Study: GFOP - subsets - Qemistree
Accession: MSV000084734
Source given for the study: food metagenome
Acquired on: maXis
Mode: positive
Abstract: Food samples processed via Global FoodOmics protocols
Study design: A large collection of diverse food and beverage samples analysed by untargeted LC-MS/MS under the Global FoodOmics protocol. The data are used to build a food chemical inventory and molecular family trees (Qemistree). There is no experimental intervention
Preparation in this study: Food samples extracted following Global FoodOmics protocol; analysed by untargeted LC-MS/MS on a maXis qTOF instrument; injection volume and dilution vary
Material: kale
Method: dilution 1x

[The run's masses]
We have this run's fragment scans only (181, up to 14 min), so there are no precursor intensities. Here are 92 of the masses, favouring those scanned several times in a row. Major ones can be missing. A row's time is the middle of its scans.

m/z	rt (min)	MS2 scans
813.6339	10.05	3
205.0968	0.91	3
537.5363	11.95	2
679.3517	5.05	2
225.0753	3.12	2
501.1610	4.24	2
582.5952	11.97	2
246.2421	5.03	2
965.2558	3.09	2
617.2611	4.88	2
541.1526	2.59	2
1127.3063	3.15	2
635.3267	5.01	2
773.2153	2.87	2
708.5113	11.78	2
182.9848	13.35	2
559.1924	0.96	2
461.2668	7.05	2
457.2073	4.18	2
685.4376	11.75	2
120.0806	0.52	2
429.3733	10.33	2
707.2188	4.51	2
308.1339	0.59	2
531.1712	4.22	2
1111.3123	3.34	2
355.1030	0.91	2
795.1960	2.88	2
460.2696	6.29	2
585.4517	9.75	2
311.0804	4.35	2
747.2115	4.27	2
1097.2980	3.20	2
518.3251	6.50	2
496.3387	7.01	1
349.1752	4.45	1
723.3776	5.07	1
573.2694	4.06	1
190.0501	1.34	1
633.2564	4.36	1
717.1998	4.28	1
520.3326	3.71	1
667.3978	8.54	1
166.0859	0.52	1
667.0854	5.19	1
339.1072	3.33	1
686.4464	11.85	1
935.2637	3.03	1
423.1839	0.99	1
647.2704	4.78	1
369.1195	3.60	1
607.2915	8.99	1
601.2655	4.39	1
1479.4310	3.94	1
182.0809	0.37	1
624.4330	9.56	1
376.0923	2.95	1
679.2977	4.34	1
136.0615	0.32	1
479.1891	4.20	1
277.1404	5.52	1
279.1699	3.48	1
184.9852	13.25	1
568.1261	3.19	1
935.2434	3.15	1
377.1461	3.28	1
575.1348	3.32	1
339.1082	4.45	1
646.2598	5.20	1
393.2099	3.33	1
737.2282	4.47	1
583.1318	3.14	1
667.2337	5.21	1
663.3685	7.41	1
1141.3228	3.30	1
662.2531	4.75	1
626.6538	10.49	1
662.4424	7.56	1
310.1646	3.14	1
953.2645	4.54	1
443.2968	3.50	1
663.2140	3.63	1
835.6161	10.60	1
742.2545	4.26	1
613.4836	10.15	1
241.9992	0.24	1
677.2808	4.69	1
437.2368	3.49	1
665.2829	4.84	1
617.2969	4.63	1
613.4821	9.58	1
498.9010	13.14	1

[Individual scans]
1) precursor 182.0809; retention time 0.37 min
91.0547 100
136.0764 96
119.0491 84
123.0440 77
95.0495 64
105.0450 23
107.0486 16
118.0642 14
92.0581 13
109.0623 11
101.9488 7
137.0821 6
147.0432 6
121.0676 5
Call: C9H11NO3, seen as [M+H]+. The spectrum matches Tyrosine, NC(Cc1ccc(O)cc1)C(=O)O (MSI level 2).
Fragment ions: 147.0432: C9H7O2+ (loss of H2O + NH3); 136.0764: C8H10NO+ tyrosine immonium; 123.0440: C7H7O2+ (loss of C2H5NO); 119.0491: C8H7O+ (loss of CH5NO2); 118.0642: C8H8N+ (loss of CH2O2 + H2O); 107.0486: C7H7O+ hydroxybenzyl; 95.0495: C6H7O+ (loss of C3H5NO2); 91.0547: C7H7+ benzyl/tropylium

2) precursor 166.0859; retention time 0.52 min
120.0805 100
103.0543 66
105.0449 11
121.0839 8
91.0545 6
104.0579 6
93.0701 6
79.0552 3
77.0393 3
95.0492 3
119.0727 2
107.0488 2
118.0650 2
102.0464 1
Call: C9H11NO2, seen as [M+H]+. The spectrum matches Phenylalanine, NC(Cc1ccccc1)C(=O)O (MSI level 2).
Fragment ions: 120.0805: C8H10N+ phenylalanine immonium; 118.0650: C8H8N+ (loss of CH4O2); 103.0543: C8H7+ (loss of CH5NO2); 95.0492: C6H7O+ (loss of C3H5NO); 93.0701: C7H9+ (loss of C2H3NO2); 91.0545: C7H7+ benzyl/tropylium; 79.0552: C6H7+ (loss of C3H5NO2)

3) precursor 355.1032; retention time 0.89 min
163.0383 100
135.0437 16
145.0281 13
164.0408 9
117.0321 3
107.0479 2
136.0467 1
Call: Putatively Chlorogenic Acid (C16H18O9, [M+H]+): O=C(C=Cc1ccc(O)c(O)c1)OC1CC(O)(C(=O)O)CC(O)C1O Ambiguous: Cryptochlorogenic acid (O=C(C=Cc1ccc(O)c(O)c1)OC1C(O)CC(O)(C(=O)O)CC1O) fits too.
Fragment ions: 163.0383: C9H7O3+; 145.0281: C9H5O2+; 135.0437: C8H7O2+

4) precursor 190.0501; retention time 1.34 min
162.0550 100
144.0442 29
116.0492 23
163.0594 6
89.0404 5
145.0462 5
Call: [M+H]+ of C10H7NO3, probably Kynurenic acid, O=C(O)c1cc(=O)c2ccccc2[nH]1.
Fragment ions: 162.0550: C9H8NO2+ (loss of CO); 144.0442: C9H6NO+ (loss of CH2O2); 116.0492: C8H6N+ (loss of C2H2O3)
Structure candidates for C10H7NO3 [M+H]+, most likely first: Kynurenic acid, O=C(O)c1cc(=O)c2ccccc2[nH]1 (80%); 8-hydroxy-2-quinolinecarboxylic acid, O=C(O)c1ccc2cccc(O)c2n1 (5%); none of these (15%)

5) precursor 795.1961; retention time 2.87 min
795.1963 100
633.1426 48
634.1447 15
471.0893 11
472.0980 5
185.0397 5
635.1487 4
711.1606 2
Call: Tentatively Kaempferol 3,7,4'-O-triglucoside, O=c1c(OC2OC(CO)C(O)C(O)C2O)c(-c2ccc(OC3OC(CO)C(O)C(O)C3O)cc2)oc2cc(OC3OC(CO)C(O)C(O)C3O)cc(O)c12 or a related isomer (C33H40O21, [M+Na]+). Likely class: Flavonoids.
Fragment ions: 795.1963: precursor; 633.1426: C27H30NaO16+; 471.0893: C21H20NaO11+

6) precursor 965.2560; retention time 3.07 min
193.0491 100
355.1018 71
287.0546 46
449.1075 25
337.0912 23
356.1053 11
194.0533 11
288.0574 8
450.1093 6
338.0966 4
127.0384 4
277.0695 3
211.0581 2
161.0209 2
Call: Tentatively COc1cc(C=CC(=O)OC2C(OC3C(Oc4c(-c5ccc(O)cc5)oc5cc(OC6OC(CO)C(O)C(O)C6O)cc(O)c5c4=O)OC(CO)C(O)C3O)OC(CO)C(O)C2O)cc(O)c1O or a related isomer (C43H48O25, [M+H]+). Likely class: Flavonoids.
Fragment ions: 449.1075: C21H21O11+; 355.1018: C16H19O9+; 337.0912: C16H17O8+; 287.0546: C15H11O6+; 193.0491: C10H9O4+; 127.0384: C6H7O3+
Structure candidates for C43H48O25 [M+H]+, most likely first: COc1cc(C=CC(=O)OC2C(OC3C(Oc4c(-c5ccc(O)cc5)oc5cc(OC6OC(CO)C(O)C(O)C6O)cc(O)c5c4=O)OC(CO)C(O)C3O)OC(CO)C(O)C2O)cc(O)c1O (15%); none of these (85%)

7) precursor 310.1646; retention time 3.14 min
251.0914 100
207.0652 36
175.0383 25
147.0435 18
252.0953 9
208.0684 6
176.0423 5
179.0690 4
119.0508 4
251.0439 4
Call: Putatively Sinapine (C16H24NO5, [M]+): COc1cc(C=CC(=O)OCC[N+](C)(C)C)cc(OC)c1O.
Fragment ions: 251.0914: C13H15O5+ (loss of C3H9N); 207.0652: C11H11O4+; 179.0690: C10H11O3+; 147.0435: C9H7O2+ coumaroyl acylium

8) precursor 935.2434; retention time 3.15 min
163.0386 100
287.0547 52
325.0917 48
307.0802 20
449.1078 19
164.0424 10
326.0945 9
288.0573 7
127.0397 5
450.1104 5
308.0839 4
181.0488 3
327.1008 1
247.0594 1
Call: Tentatively O=C(C=Cc1ccc(O)c(O)c1)OC1C(OC2C(Oc3c(-c4ccc(O)cc4)oc4cc(OC5OC(CO)C(O)C(O)C5O)cc(O)c4c3=O)OC(CO)C(O)C2O)OC(CO)C(O)C1O or a related isomer (C42H46O24, [M+H]+).
Fragment ions: 449.1078: C21H21O11+; 325.0917: C15H17O8+; 307.0802: C15H15O7+; 287.0547: C15H11O6+; 163.0386: C9H7O3+; 127.0397: C6H7O3+
Structure candidates for C42H46O24 [M+H]+, most likely first: O=C(C=Cc1ccc(O)c(O)c1)OC1C(OC2C(Oc3c(-c4ccc(O)cc4)oc4cc(OC5OC(CO)C(O)C(O)C5O)cc(O)c4c3=O)OC(CO)C(O)C2O)OC(CO)C(O)C1O (36%); O=C(C=Cc1ccc(O)c(O)c1)OC1C(O)C(CO)OC(OC2C(Oc3c(-c4ccc(O)cc4)oc4cc(OC5OC(CO)C(O)C(O)C5O)cc(O)c4c3=O)OC(CO)C(O)C2O)C1O (6%); O=C(C=Cc1ccc(O)c(O)c1)OCC1OC(OC2C(Oc3c(-c4ccc(O)cc4)oc4cc(OC5OC(CO)C(O)C(O)C5O)cc(O)c4c3=O)OC(CO)C(O)C2O)C(O)C(O)C1O (6%); O=C(C=Cc1ccc(O)c(O)c1)OCC1OC(Oc2c(-c3ccc(O)cc3)oc3cc(OC4OC(CO)C(O)C(O)C4O)cc(O)c3c2=O)C(OC2OC(CO)C(O)C(O)C2O)C(O)C1O (6%); none of these (46%)

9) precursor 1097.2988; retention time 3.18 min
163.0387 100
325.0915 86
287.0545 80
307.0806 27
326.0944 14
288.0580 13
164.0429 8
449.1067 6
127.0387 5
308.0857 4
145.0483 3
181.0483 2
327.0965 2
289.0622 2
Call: Tentatively O=C(C=Cc1ccc(O)c(O)c1)OC1C(OC2C(Oc3c(-c4ccc(O)cc4)oc4cc(OC5OC(CO)C(OC6OC(CO)C(O)C(O)C6O)C(O)C5O)cc(O)c4c3=O)OC(CO)C(O)C2O)OC(CO)C(O)C1O or a related isomer (C48H56O29, [M+H]+).
Fragment ions: 449.1067: C21H21O11+; 325.0915: C15H17O8+; 307.0806: C15H15O7+; 287.0545: C15H11O6+; 163.0387: C9H7O3+; 127.0387: C6H7O3+

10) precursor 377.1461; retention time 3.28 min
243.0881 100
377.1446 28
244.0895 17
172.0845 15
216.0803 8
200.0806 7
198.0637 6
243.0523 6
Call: [M+H]+ of C17H20N4O6: Riboflavin, Cc1cc2nc3c(=O)[nH]c(=O)nc-3n(CC(O)C(O)C(O)CO)c2cc1C. Likely class: Pteridines and derivatives.
Fragment ions: 377.1446: precursor; 243.0881: C12H11N4O2+; 216.0803: C16H10N+; 200.0806: C11H10N3O+
Structure candidates for C17H20N4O6 [M+H]+, most likely first: Riboflavin, Cc1cc2nc3c(=O)[nH]c(=O)nc-3n(CC(O)C(O)C(O)CO)c2cc1C (95%); none of these (5%)

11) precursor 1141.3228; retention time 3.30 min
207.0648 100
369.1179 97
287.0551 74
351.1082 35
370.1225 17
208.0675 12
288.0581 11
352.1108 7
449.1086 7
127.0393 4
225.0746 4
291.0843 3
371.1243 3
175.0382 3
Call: Tentatively COc1cc(C=CC(=O)OC2C(OC3C(Oc4c(-c5ccc(O)cc5)oc5cc(OC6OC(CO)C(OC7OC(CO)C(O)C(O)C7O)C(O)C6O)cc(O)c5c4=O)OC(CO)C(O)C3O)OC(CO)C(O)C2O)cc(OC)c1O or a related isomer (C50H60O30, [M+H]+).
Fragment ions: 449.1086: C21H21O11+; 369.1179: C17H21O9+; 351.1082: C17H19O8+; 287.0551: C15H11O6+; 225.0746: C11H13O5+; 207.0648: C11H11O4+; 127.0393: C6H7O3+

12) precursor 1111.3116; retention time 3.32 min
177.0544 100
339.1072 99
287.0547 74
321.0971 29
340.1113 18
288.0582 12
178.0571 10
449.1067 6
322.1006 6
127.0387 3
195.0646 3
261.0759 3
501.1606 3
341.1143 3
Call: [M+H]+ of C49H58O29: COc1cc(C=CC(=O)OC2C(OC3C(Oc4c(-c5ccc(O)cc5)oc5cc(OC6OC(CO)C(OC7OC(CO)C(O)C(O)C7O)C(O)C6O)cc(O)c5c4=O)OC(CO)C(O)C3O)OC(CO)C(O)C2O)ccc1O, or an isomer much like it.
Fragment ions: 449.1067: C21H21O11+; 339.1072: C16H19O8+; 321.0971: C16H17O7+; 287.0547: C15H11O6+; 177.0544: C10H9O3+

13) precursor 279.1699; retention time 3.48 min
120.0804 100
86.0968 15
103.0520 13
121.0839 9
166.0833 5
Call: Tentatively H-Phe-Leu-OH, CC(C)CC(NC(=O)C(N)Cc1ccccc1)C(=O)O or a related isomer (C15H22N2O3, [M+H]+).
Fragment ions: 120.0804: C8H10N+; 86.0968: C5H12N+

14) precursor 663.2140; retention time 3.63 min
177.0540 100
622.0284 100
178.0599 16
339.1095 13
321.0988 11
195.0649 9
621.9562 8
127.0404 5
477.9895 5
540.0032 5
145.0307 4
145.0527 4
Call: Tentatively COc1cc(C=CC(=O)OCC2OC(OC3(CO)OC(CO)C(O)C3O)C(O)C(OC3OC(CO)C(O)C(O)C3O)C2O)ccc1O or a related isomer (C28H40O19, [M+H-H2O]+).
Fragment ions: 339.1095: C16H19O8+; 321.0988: C16H17O7+; 195.0649: C10H11O4+; 177.0540: C10H9O3+

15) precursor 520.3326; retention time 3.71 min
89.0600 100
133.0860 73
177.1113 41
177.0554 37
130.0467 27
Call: [M+NH4]+ of C22H46O12, probably undecaethylene glycol, OCCOCCOCCOCCOCCOCCOCCOCCOCCOCCOCCO.
Fragment ions: 177.1113: C8H17O4+; 177.0554: C10H9O3+; 133.0860: C6H13O3+; 89.0600: C4H9O2+
Structure candidates for C22H46O12 [M+NH4]+, most likely first: undecaethylene glycol, OCCOCCOCCOCCOCCOCCOCCOCCOCCOCCOCCO (89%); CCOC(O)COCCOCCOCCOCCOCCOCCOCCOCCOCCO (4%); none of these (7%)

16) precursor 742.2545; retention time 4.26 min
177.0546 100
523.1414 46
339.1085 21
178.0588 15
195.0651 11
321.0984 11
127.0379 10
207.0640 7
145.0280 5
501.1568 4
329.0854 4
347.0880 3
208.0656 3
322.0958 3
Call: Tentatively COc1cc(C=CC(=O)OC2OC(COC3OC(COC(=O)C=Cc4cc(OC)c(O)c(OC)c4)C(O)C(O)C3O)C(O)C(O)C2O)ccc1O or a related isomer (C33H40O18, [M+NH4]+).
Fragment ions: 523.1414: C24H27O13+; 501.1568: C22H29O13+; 339.1085: C16H19O8+; 329.0854: C14H17O9+; 321.0984: C16H17O7+; 207.0640: C11H11O4+; 195.0651: C10H11O4+; 177.0546: C10H9O3+; 145.0280: C9H5O2+; 127.0379: C6H7O3+

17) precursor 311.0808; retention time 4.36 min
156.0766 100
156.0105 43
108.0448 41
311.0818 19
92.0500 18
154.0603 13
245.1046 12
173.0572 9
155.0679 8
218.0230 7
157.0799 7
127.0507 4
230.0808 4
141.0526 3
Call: [M+H]+ of C12H14N4O4S, probably Sulfadimethoxine, COc1cc(NS(=O)(=O)c2ccc(N)cc2)nc(OC)n1.
Fragment ions: 311.0818: precursor; 245.1046: C12H13N4O2+ (loss of H2O2S); 218.0230: C6H8N3O4S+ (loss of C6H7N); 156.0766: C6H10N3O2+; 156.0105: C6H6NO2S+; 154.0603: C6H8N3O2+; 127.0507: C5H7N2O2+; 108.0448: C6H6NO+; 92.0500: C6H6N+
Structure candidates for C12H14N4O4S [M+H]+, most likely first: Sulfadimethoxine, COc1cc(NS(=O)(=O)c2ccc(N)cc2)nc(OC)n1 (79%); sulphamoprine, COc1cc(OC)nc(NS(=O)(=O)c2ccc(N)cc2)n1 (9%); Sulfadoxine, COc1ncnc(NS(=O)(=O)c2ccc(N)cc2)c1OC (5%); none of these (7%)

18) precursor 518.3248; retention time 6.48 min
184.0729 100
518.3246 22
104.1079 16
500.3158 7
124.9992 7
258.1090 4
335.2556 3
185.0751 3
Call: Fragments are those of a lysophosphatidylcholine. Mass fits LPC 18:3, C26H48NO7P, as [M+H]+.
Fragment ions: 518.3246: precursor; 500.3158: C26H47NO6P+ (loss of H2O); 258.1090: C8H21NO6P+; 184.0729: C5H15NO4P+; 124.9992: C2H6O4P+; 104.1079: C5H14NO+

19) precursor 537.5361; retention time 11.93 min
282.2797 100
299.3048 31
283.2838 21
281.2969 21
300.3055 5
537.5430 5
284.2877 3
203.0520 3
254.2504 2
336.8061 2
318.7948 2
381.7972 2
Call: Tentatively N-[2-(hexadecanoylamino)ethyl]hexadecanamide, CCCCCCCCCCCCCCCC(=O)NCCNC(=O)CCCCCCCCCCCCCCC or a related isomer (C34H68N2O2, [M+H]+).
Fragment ions: 299.3048: C18H39N2O+; 282.2797: C18H36NO+; 281.2969: C18H37N2+

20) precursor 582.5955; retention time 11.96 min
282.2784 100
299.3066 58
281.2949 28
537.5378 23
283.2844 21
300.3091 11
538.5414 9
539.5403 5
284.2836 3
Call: [M+NH4]+ of C36H72N2O2; probably N-[2-(hexadecanoylamino)ethyl]octadecanamide, CCCCCCCCCCCCCCCCCC(=O)NCCNC(=O)CCCCCCCCCCCCCCC or a near isomer.
Fragment ions: 537.5378: C34H69N2O2+ (loss of C2H7N); 299.3066: C18H39N2O+; 282.2784: C18H36NO+; 281.2949: C18H37N2+

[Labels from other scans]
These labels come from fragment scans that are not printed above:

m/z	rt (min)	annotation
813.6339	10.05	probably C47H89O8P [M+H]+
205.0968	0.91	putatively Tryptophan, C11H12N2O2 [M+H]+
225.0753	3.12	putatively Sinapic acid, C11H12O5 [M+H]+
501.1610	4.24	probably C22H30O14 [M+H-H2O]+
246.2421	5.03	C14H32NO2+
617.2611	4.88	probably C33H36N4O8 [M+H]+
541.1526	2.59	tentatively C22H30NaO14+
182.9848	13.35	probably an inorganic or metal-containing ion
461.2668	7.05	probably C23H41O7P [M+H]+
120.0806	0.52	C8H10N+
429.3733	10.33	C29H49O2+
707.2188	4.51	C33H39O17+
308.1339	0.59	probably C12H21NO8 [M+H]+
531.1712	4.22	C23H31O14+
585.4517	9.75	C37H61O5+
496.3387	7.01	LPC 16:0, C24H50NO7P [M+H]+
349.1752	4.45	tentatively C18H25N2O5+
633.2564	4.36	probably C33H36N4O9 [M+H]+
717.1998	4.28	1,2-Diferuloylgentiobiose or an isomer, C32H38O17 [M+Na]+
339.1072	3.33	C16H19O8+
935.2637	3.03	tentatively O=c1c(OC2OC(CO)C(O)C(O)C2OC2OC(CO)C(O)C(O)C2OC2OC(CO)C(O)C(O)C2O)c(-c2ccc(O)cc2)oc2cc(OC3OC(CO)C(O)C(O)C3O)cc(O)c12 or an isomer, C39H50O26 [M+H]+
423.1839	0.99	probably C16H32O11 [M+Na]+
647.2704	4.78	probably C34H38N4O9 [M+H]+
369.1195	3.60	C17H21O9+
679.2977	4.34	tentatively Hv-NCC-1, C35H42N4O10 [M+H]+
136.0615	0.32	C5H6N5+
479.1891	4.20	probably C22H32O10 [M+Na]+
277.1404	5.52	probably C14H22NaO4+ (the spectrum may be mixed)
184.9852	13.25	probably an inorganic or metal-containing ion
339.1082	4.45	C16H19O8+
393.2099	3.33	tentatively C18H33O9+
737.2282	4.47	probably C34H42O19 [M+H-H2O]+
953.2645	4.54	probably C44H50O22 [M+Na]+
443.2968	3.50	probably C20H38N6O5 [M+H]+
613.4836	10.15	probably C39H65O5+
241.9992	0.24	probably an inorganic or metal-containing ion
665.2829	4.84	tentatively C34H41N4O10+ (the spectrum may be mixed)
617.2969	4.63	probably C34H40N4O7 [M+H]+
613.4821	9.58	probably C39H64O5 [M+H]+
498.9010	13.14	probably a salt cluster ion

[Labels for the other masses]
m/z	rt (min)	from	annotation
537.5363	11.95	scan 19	tentatively N-[2-(hexadecanoylamino)ethyl]hexadecanamide or an isomer, C34H68N2O2 [M+H]+, usually a lab contaminant
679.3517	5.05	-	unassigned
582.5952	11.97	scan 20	likely N-[2-(hexadecanoylamino)ethyl]octadecanamide or an isomer, C36H72N2O2 [M+NH4]+, usually a lab contaminant
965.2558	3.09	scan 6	tentatively COc1cc(C=CC(=O)OC2C(OC3C(Oc4c(-c5ccc(O)cc5)oc5cc(OC6OC(CO)C(O)C(O)C6O)cc(O)c5c4=O)OC(CO)C(O)C3O)OC(CO)C(O)C2O)cc(O)c1O or an isomer, C43H48O25 [M+H]+
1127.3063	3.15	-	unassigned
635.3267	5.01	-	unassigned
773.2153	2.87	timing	probably [M+H]+ of the molecule that gives 795.1960 (tentatively Kaempferol 3,7,4'-O-triglucoside or an isomer)
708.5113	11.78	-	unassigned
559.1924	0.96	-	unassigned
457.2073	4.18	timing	probably [M+H]+ of the molecule that gives 479.1891 (C22H32O10)
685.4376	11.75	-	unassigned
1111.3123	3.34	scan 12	COc1cc(C=CC(=O)OC2C(OC3C(Oc4c(-c5ccc(O)cc5)oc5cc(OC6OC(CO)C(OC7OC(CO)C(O)C(O)C7O)C(O)C6O)cc(O)c5c4=O)OC(CO)C(O)C3O)OC(CO)C(O)C2O)ccc1O or an isomer, C49H58O29 [M+H]+
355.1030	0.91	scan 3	putatively Chlorogenic Acid or an isomer, C16H18O9 [M+H]+
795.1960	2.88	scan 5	tentatively Kaempferol 3,7,4'-O-triglucoside or an isomer, C33H40O21 [M+Na]+
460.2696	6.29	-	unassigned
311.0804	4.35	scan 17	likely Sulfadimethoxine, C12H14N4O4S [M+H]+, often an added standard
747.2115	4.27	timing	probably [M+Na]+ of the molecule that gives 742.2545 (C33H40O18)
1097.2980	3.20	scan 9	tentatively O=C(C=Cc1ccc(O)c(O)c1)OC1C(OC2C(Oc3c(-c4ccc(O)cc4)oc4cc(OC5OC(CO)C(OC6OC(CO)C(O)C(O)C6O)C(O)C5O)cc(O)c4c3=O)OC(CO)C(O)C2O)OC(CO)C(O)C1O or an isomer, C48H56O29 [M+H]+
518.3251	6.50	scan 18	LPC 18:3, C26H48NO7P [M+H]+
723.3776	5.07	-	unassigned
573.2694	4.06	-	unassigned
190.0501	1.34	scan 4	likely Kynurenic acid, C10H7NO3 [M+H]+
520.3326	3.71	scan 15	likely undecaethylene glycol, C22H46O12 [M+NH4]+, usually a lab contaminant
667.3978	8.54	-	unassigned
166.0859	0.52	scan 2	putatively Phenylalanine, C9H11NO2 [M+H]+
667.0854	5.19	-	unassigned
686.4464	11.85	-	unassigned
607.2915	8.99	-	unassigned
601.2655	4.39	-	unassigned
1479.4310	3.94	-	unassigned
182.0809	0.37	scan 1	putatively Tyrosine, C9H11NO3 [M+H]+
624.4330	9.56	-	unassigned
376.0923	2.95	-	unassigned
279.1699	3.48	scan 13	tentatively H-Phe-Leu-OH or an isomer, C15H22N2O3 [M+H]+
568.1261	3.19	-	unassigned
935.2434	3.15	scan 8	tentatively O=C(C=Cc1ccc(O)c(O)c1)OC1C(OC2C(Oc3c(-c4ccc(O)cc4)oc4cc(OC5OC(CO)C(O)C(O)C5O)cc(O)c4c3=O)OC(CO)C(O)C2O)OC(CO)C(O)C1O or an isomer, C42H46O24 [M+H]+
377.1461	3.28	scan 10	Riboflavin, C17H20N4O6 [M+H]+
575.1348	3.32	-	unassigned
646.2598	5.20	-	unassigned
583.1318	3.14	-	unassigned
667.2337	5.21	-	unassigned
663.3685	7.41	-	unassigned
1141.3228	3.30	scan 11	tentatively COc1cc(C=CC(=O)OC2C(OC3C(Oc4c(-c5ccc(O)cc5)oc5cc(OC6OC(CO)C(OC7OC(CO)C(O)C(O)C7O)C(O)C6O)cc(O)c5c4=O)OC(CO)C(O)C3O)OC(CO)C(O)C2O)cc(OC)c1O or an isomer, C50H60O30 [M+H]+
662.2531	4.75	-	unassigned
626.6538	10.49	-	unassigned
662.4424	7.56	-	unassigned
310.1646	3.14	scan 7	putatively Sinapine, C16H24NO5 [M]+
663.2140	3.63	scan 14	tentatively COc1cc(C=CC(=O)OCC2OC(OC3(CO)OC(CO)C(O)C3O)C(O)C(OC3OC(CO)C(O)C(O)C3O)C2O)ccc1O or an isomer, C28H40O19 [M+H-H2O]+
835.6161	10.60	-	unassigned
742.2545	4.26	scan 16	tentatively COc1cc(C=CC(=O)OC2OC(COC3OC(COC(=O)C=Cc4cc(OC)c(O)c(OC)c4)C(O)C(O)C3O)C(O)C(O)C2O)ccc1O or an isomer, C33H40O18 [M+NH4]+
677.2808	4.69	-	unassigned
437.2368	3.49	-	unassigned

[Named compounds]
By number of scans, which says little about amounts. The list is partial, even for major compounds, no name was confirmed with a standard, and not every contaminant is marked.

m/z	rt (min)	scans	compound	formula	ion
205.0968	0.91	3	putatively Tryptophan	C11H12N2O2	[M+H]+
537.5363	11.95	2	tentatively N-[2-(hexadecanoylamino)ethyl]hexadecanamide or an isomer, usually a lab contaminant	C34H68N2O2	[M+H]+
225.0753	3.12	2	putatively Sinapic acid	C11H12O5	[M+H]+
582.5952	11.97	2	likely N-[2-(hexadecanoylamino)ethyl]octadecanamide or an isomer, usually a lab contaminant	C36H72N2O2	[M+NH4]+
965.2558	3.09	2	tentatively COc1cc(C=CC(=O)OC2C(OC3C(Oc4c(-c5ccc(O)cc5)oc5cc(OC6OC(CO)C(O)C(O)C6O)cc(O)c5c4=O)OC(CO)C(O)C3O)OC(CO)C(O)C2O)cc(O)c1O or an isomer	C43H48O25	[M+H]+
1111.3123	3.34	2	COc1cc(C=CC(=O)OC2C(OC3C(Oc4c(-c5ccc(O)cc5)oc5cc(OC6OC(CO)C(OC7OC(CO)C(O)C(O)C7O)C(O)C6O)cc(O)c5c4=O)OC(CO)C(O)C3O)OC(CO)C(O)C2O)ccc1O or an isomer	C49H58O29	[M+H]+
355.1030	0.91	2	putatively Chlorogenic Acid or an isomer	C16H18O9	[M+H]+
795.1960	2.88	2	tentatively Kaempferol 3,7,4'-O-triglucoside or an isomer	C33H40O21	[M+Na]+
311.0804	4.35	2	likely Sulfadimethoxine, often an added standard	C12H14N4O4S	[M+H]+
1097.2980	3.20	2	tentatively O=C(C=Cc1ccc(O)c(O)c1)OC1C(OC2C(Oc3c(-c4ccc(O)cc4)oc4cc(OC5OC(CO)C(OC6OC(CO)C(O)C(O)C6O)C(O)C5O)cc(O)c4c3=O)OC(CO)C(O)C2O)OC(CO)C(O)C1O or an isomer	C48H56O29	[M+H]+
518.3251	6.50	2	LPC 18:3	C26H48NO7P	[M+H]+
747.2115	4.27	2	tentatively COc1cc(C=CC(=O)OC2OC(COC3OC(COC(=O)C=Cc4cc(OC)c(O)c(OC)c4)C(O)C(O)C3O)C(O)C(O)C2O)ccc1O or an isomer	C33H40O18	probably [M+Na]+
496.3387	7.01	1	LPC 16:0	C24H50NO7P	[M+H]+
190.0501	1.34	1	likely Kynurenic acid	C10H7NO3	[M+H]+
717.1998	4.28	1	1,2-Diferuloylgentiobiose or an isomer	C32H38O17	[M+Na]+
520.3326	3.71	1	likely undecaethylene glycol, usually a lab contaminant	C22H46O12	[M+NH4]+
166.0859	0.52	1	putatively Phenylalanine	C9H11NO2	[M+H]+
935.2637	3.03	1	tentatively O=c1c(OC2OC(CO)C(O)C(O)C2OC2OC(CO)C(O)C(O)C2OC2OC(CO)C(O)C(O)C2O)c(-c2ccc(O)cc2)oc2cc(OC3OC(CO)C(O)C(O)C3O)cc(O)c12 or an isomer	C39H50O26	[M+H]+
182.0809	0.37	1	putatively Tyrosine	C9H11NO3	[M+H]+
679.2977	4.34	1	tentatively Hv-NCC-1	C35H42N4O10	[M+H]+
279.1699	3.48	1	tentatively H-Phe-Leu-OH or an isomer	C15H22N2O3	[M+H]+
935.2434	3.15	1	tentatively O=C(C=Cc1ccc(O)c(O)c1)OC1C(OC2C(Oc3c(-c4ccc(O)cc4)oc4cc(OC5OC(CO)C(O)C(O)C5O)cc(O)c4c3=O)OC(CO)C(O)C2O)OC(CO)C(O)C1O or an isomer	C42H46O24	[M+H]+
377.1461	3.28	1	Riboflavin	C17H20N4O6	[M+H]+
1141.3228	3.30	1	tentatively COc1cc(C=CC(=O)OC2C(OC3C(Oc4c(-c5ccc(O)cc5)oc5cc(OC6OC(CO)C(OC7OC(CO)C(O)C(O)C7O)C(O)C6O)cc(O)c5c4=O)OC(CO)C(O)C3O)OC(CO)C(O)C2O)cc(OC)c1O or an isomer	C50H60O30	[M+H]+
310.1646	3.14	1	putatively Sinapine	C16H24NO5	[M]+
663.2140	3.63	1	tentatively COc1cc(C=CC(=O)OCC2OC(OC3(CO)OC(CO)C(O)C3O)C(O)C(OC3OC(CO)C(O)C(O)C3O)C2O)ccc1O or an isomer	C28H40O19	[M+H-H2O]+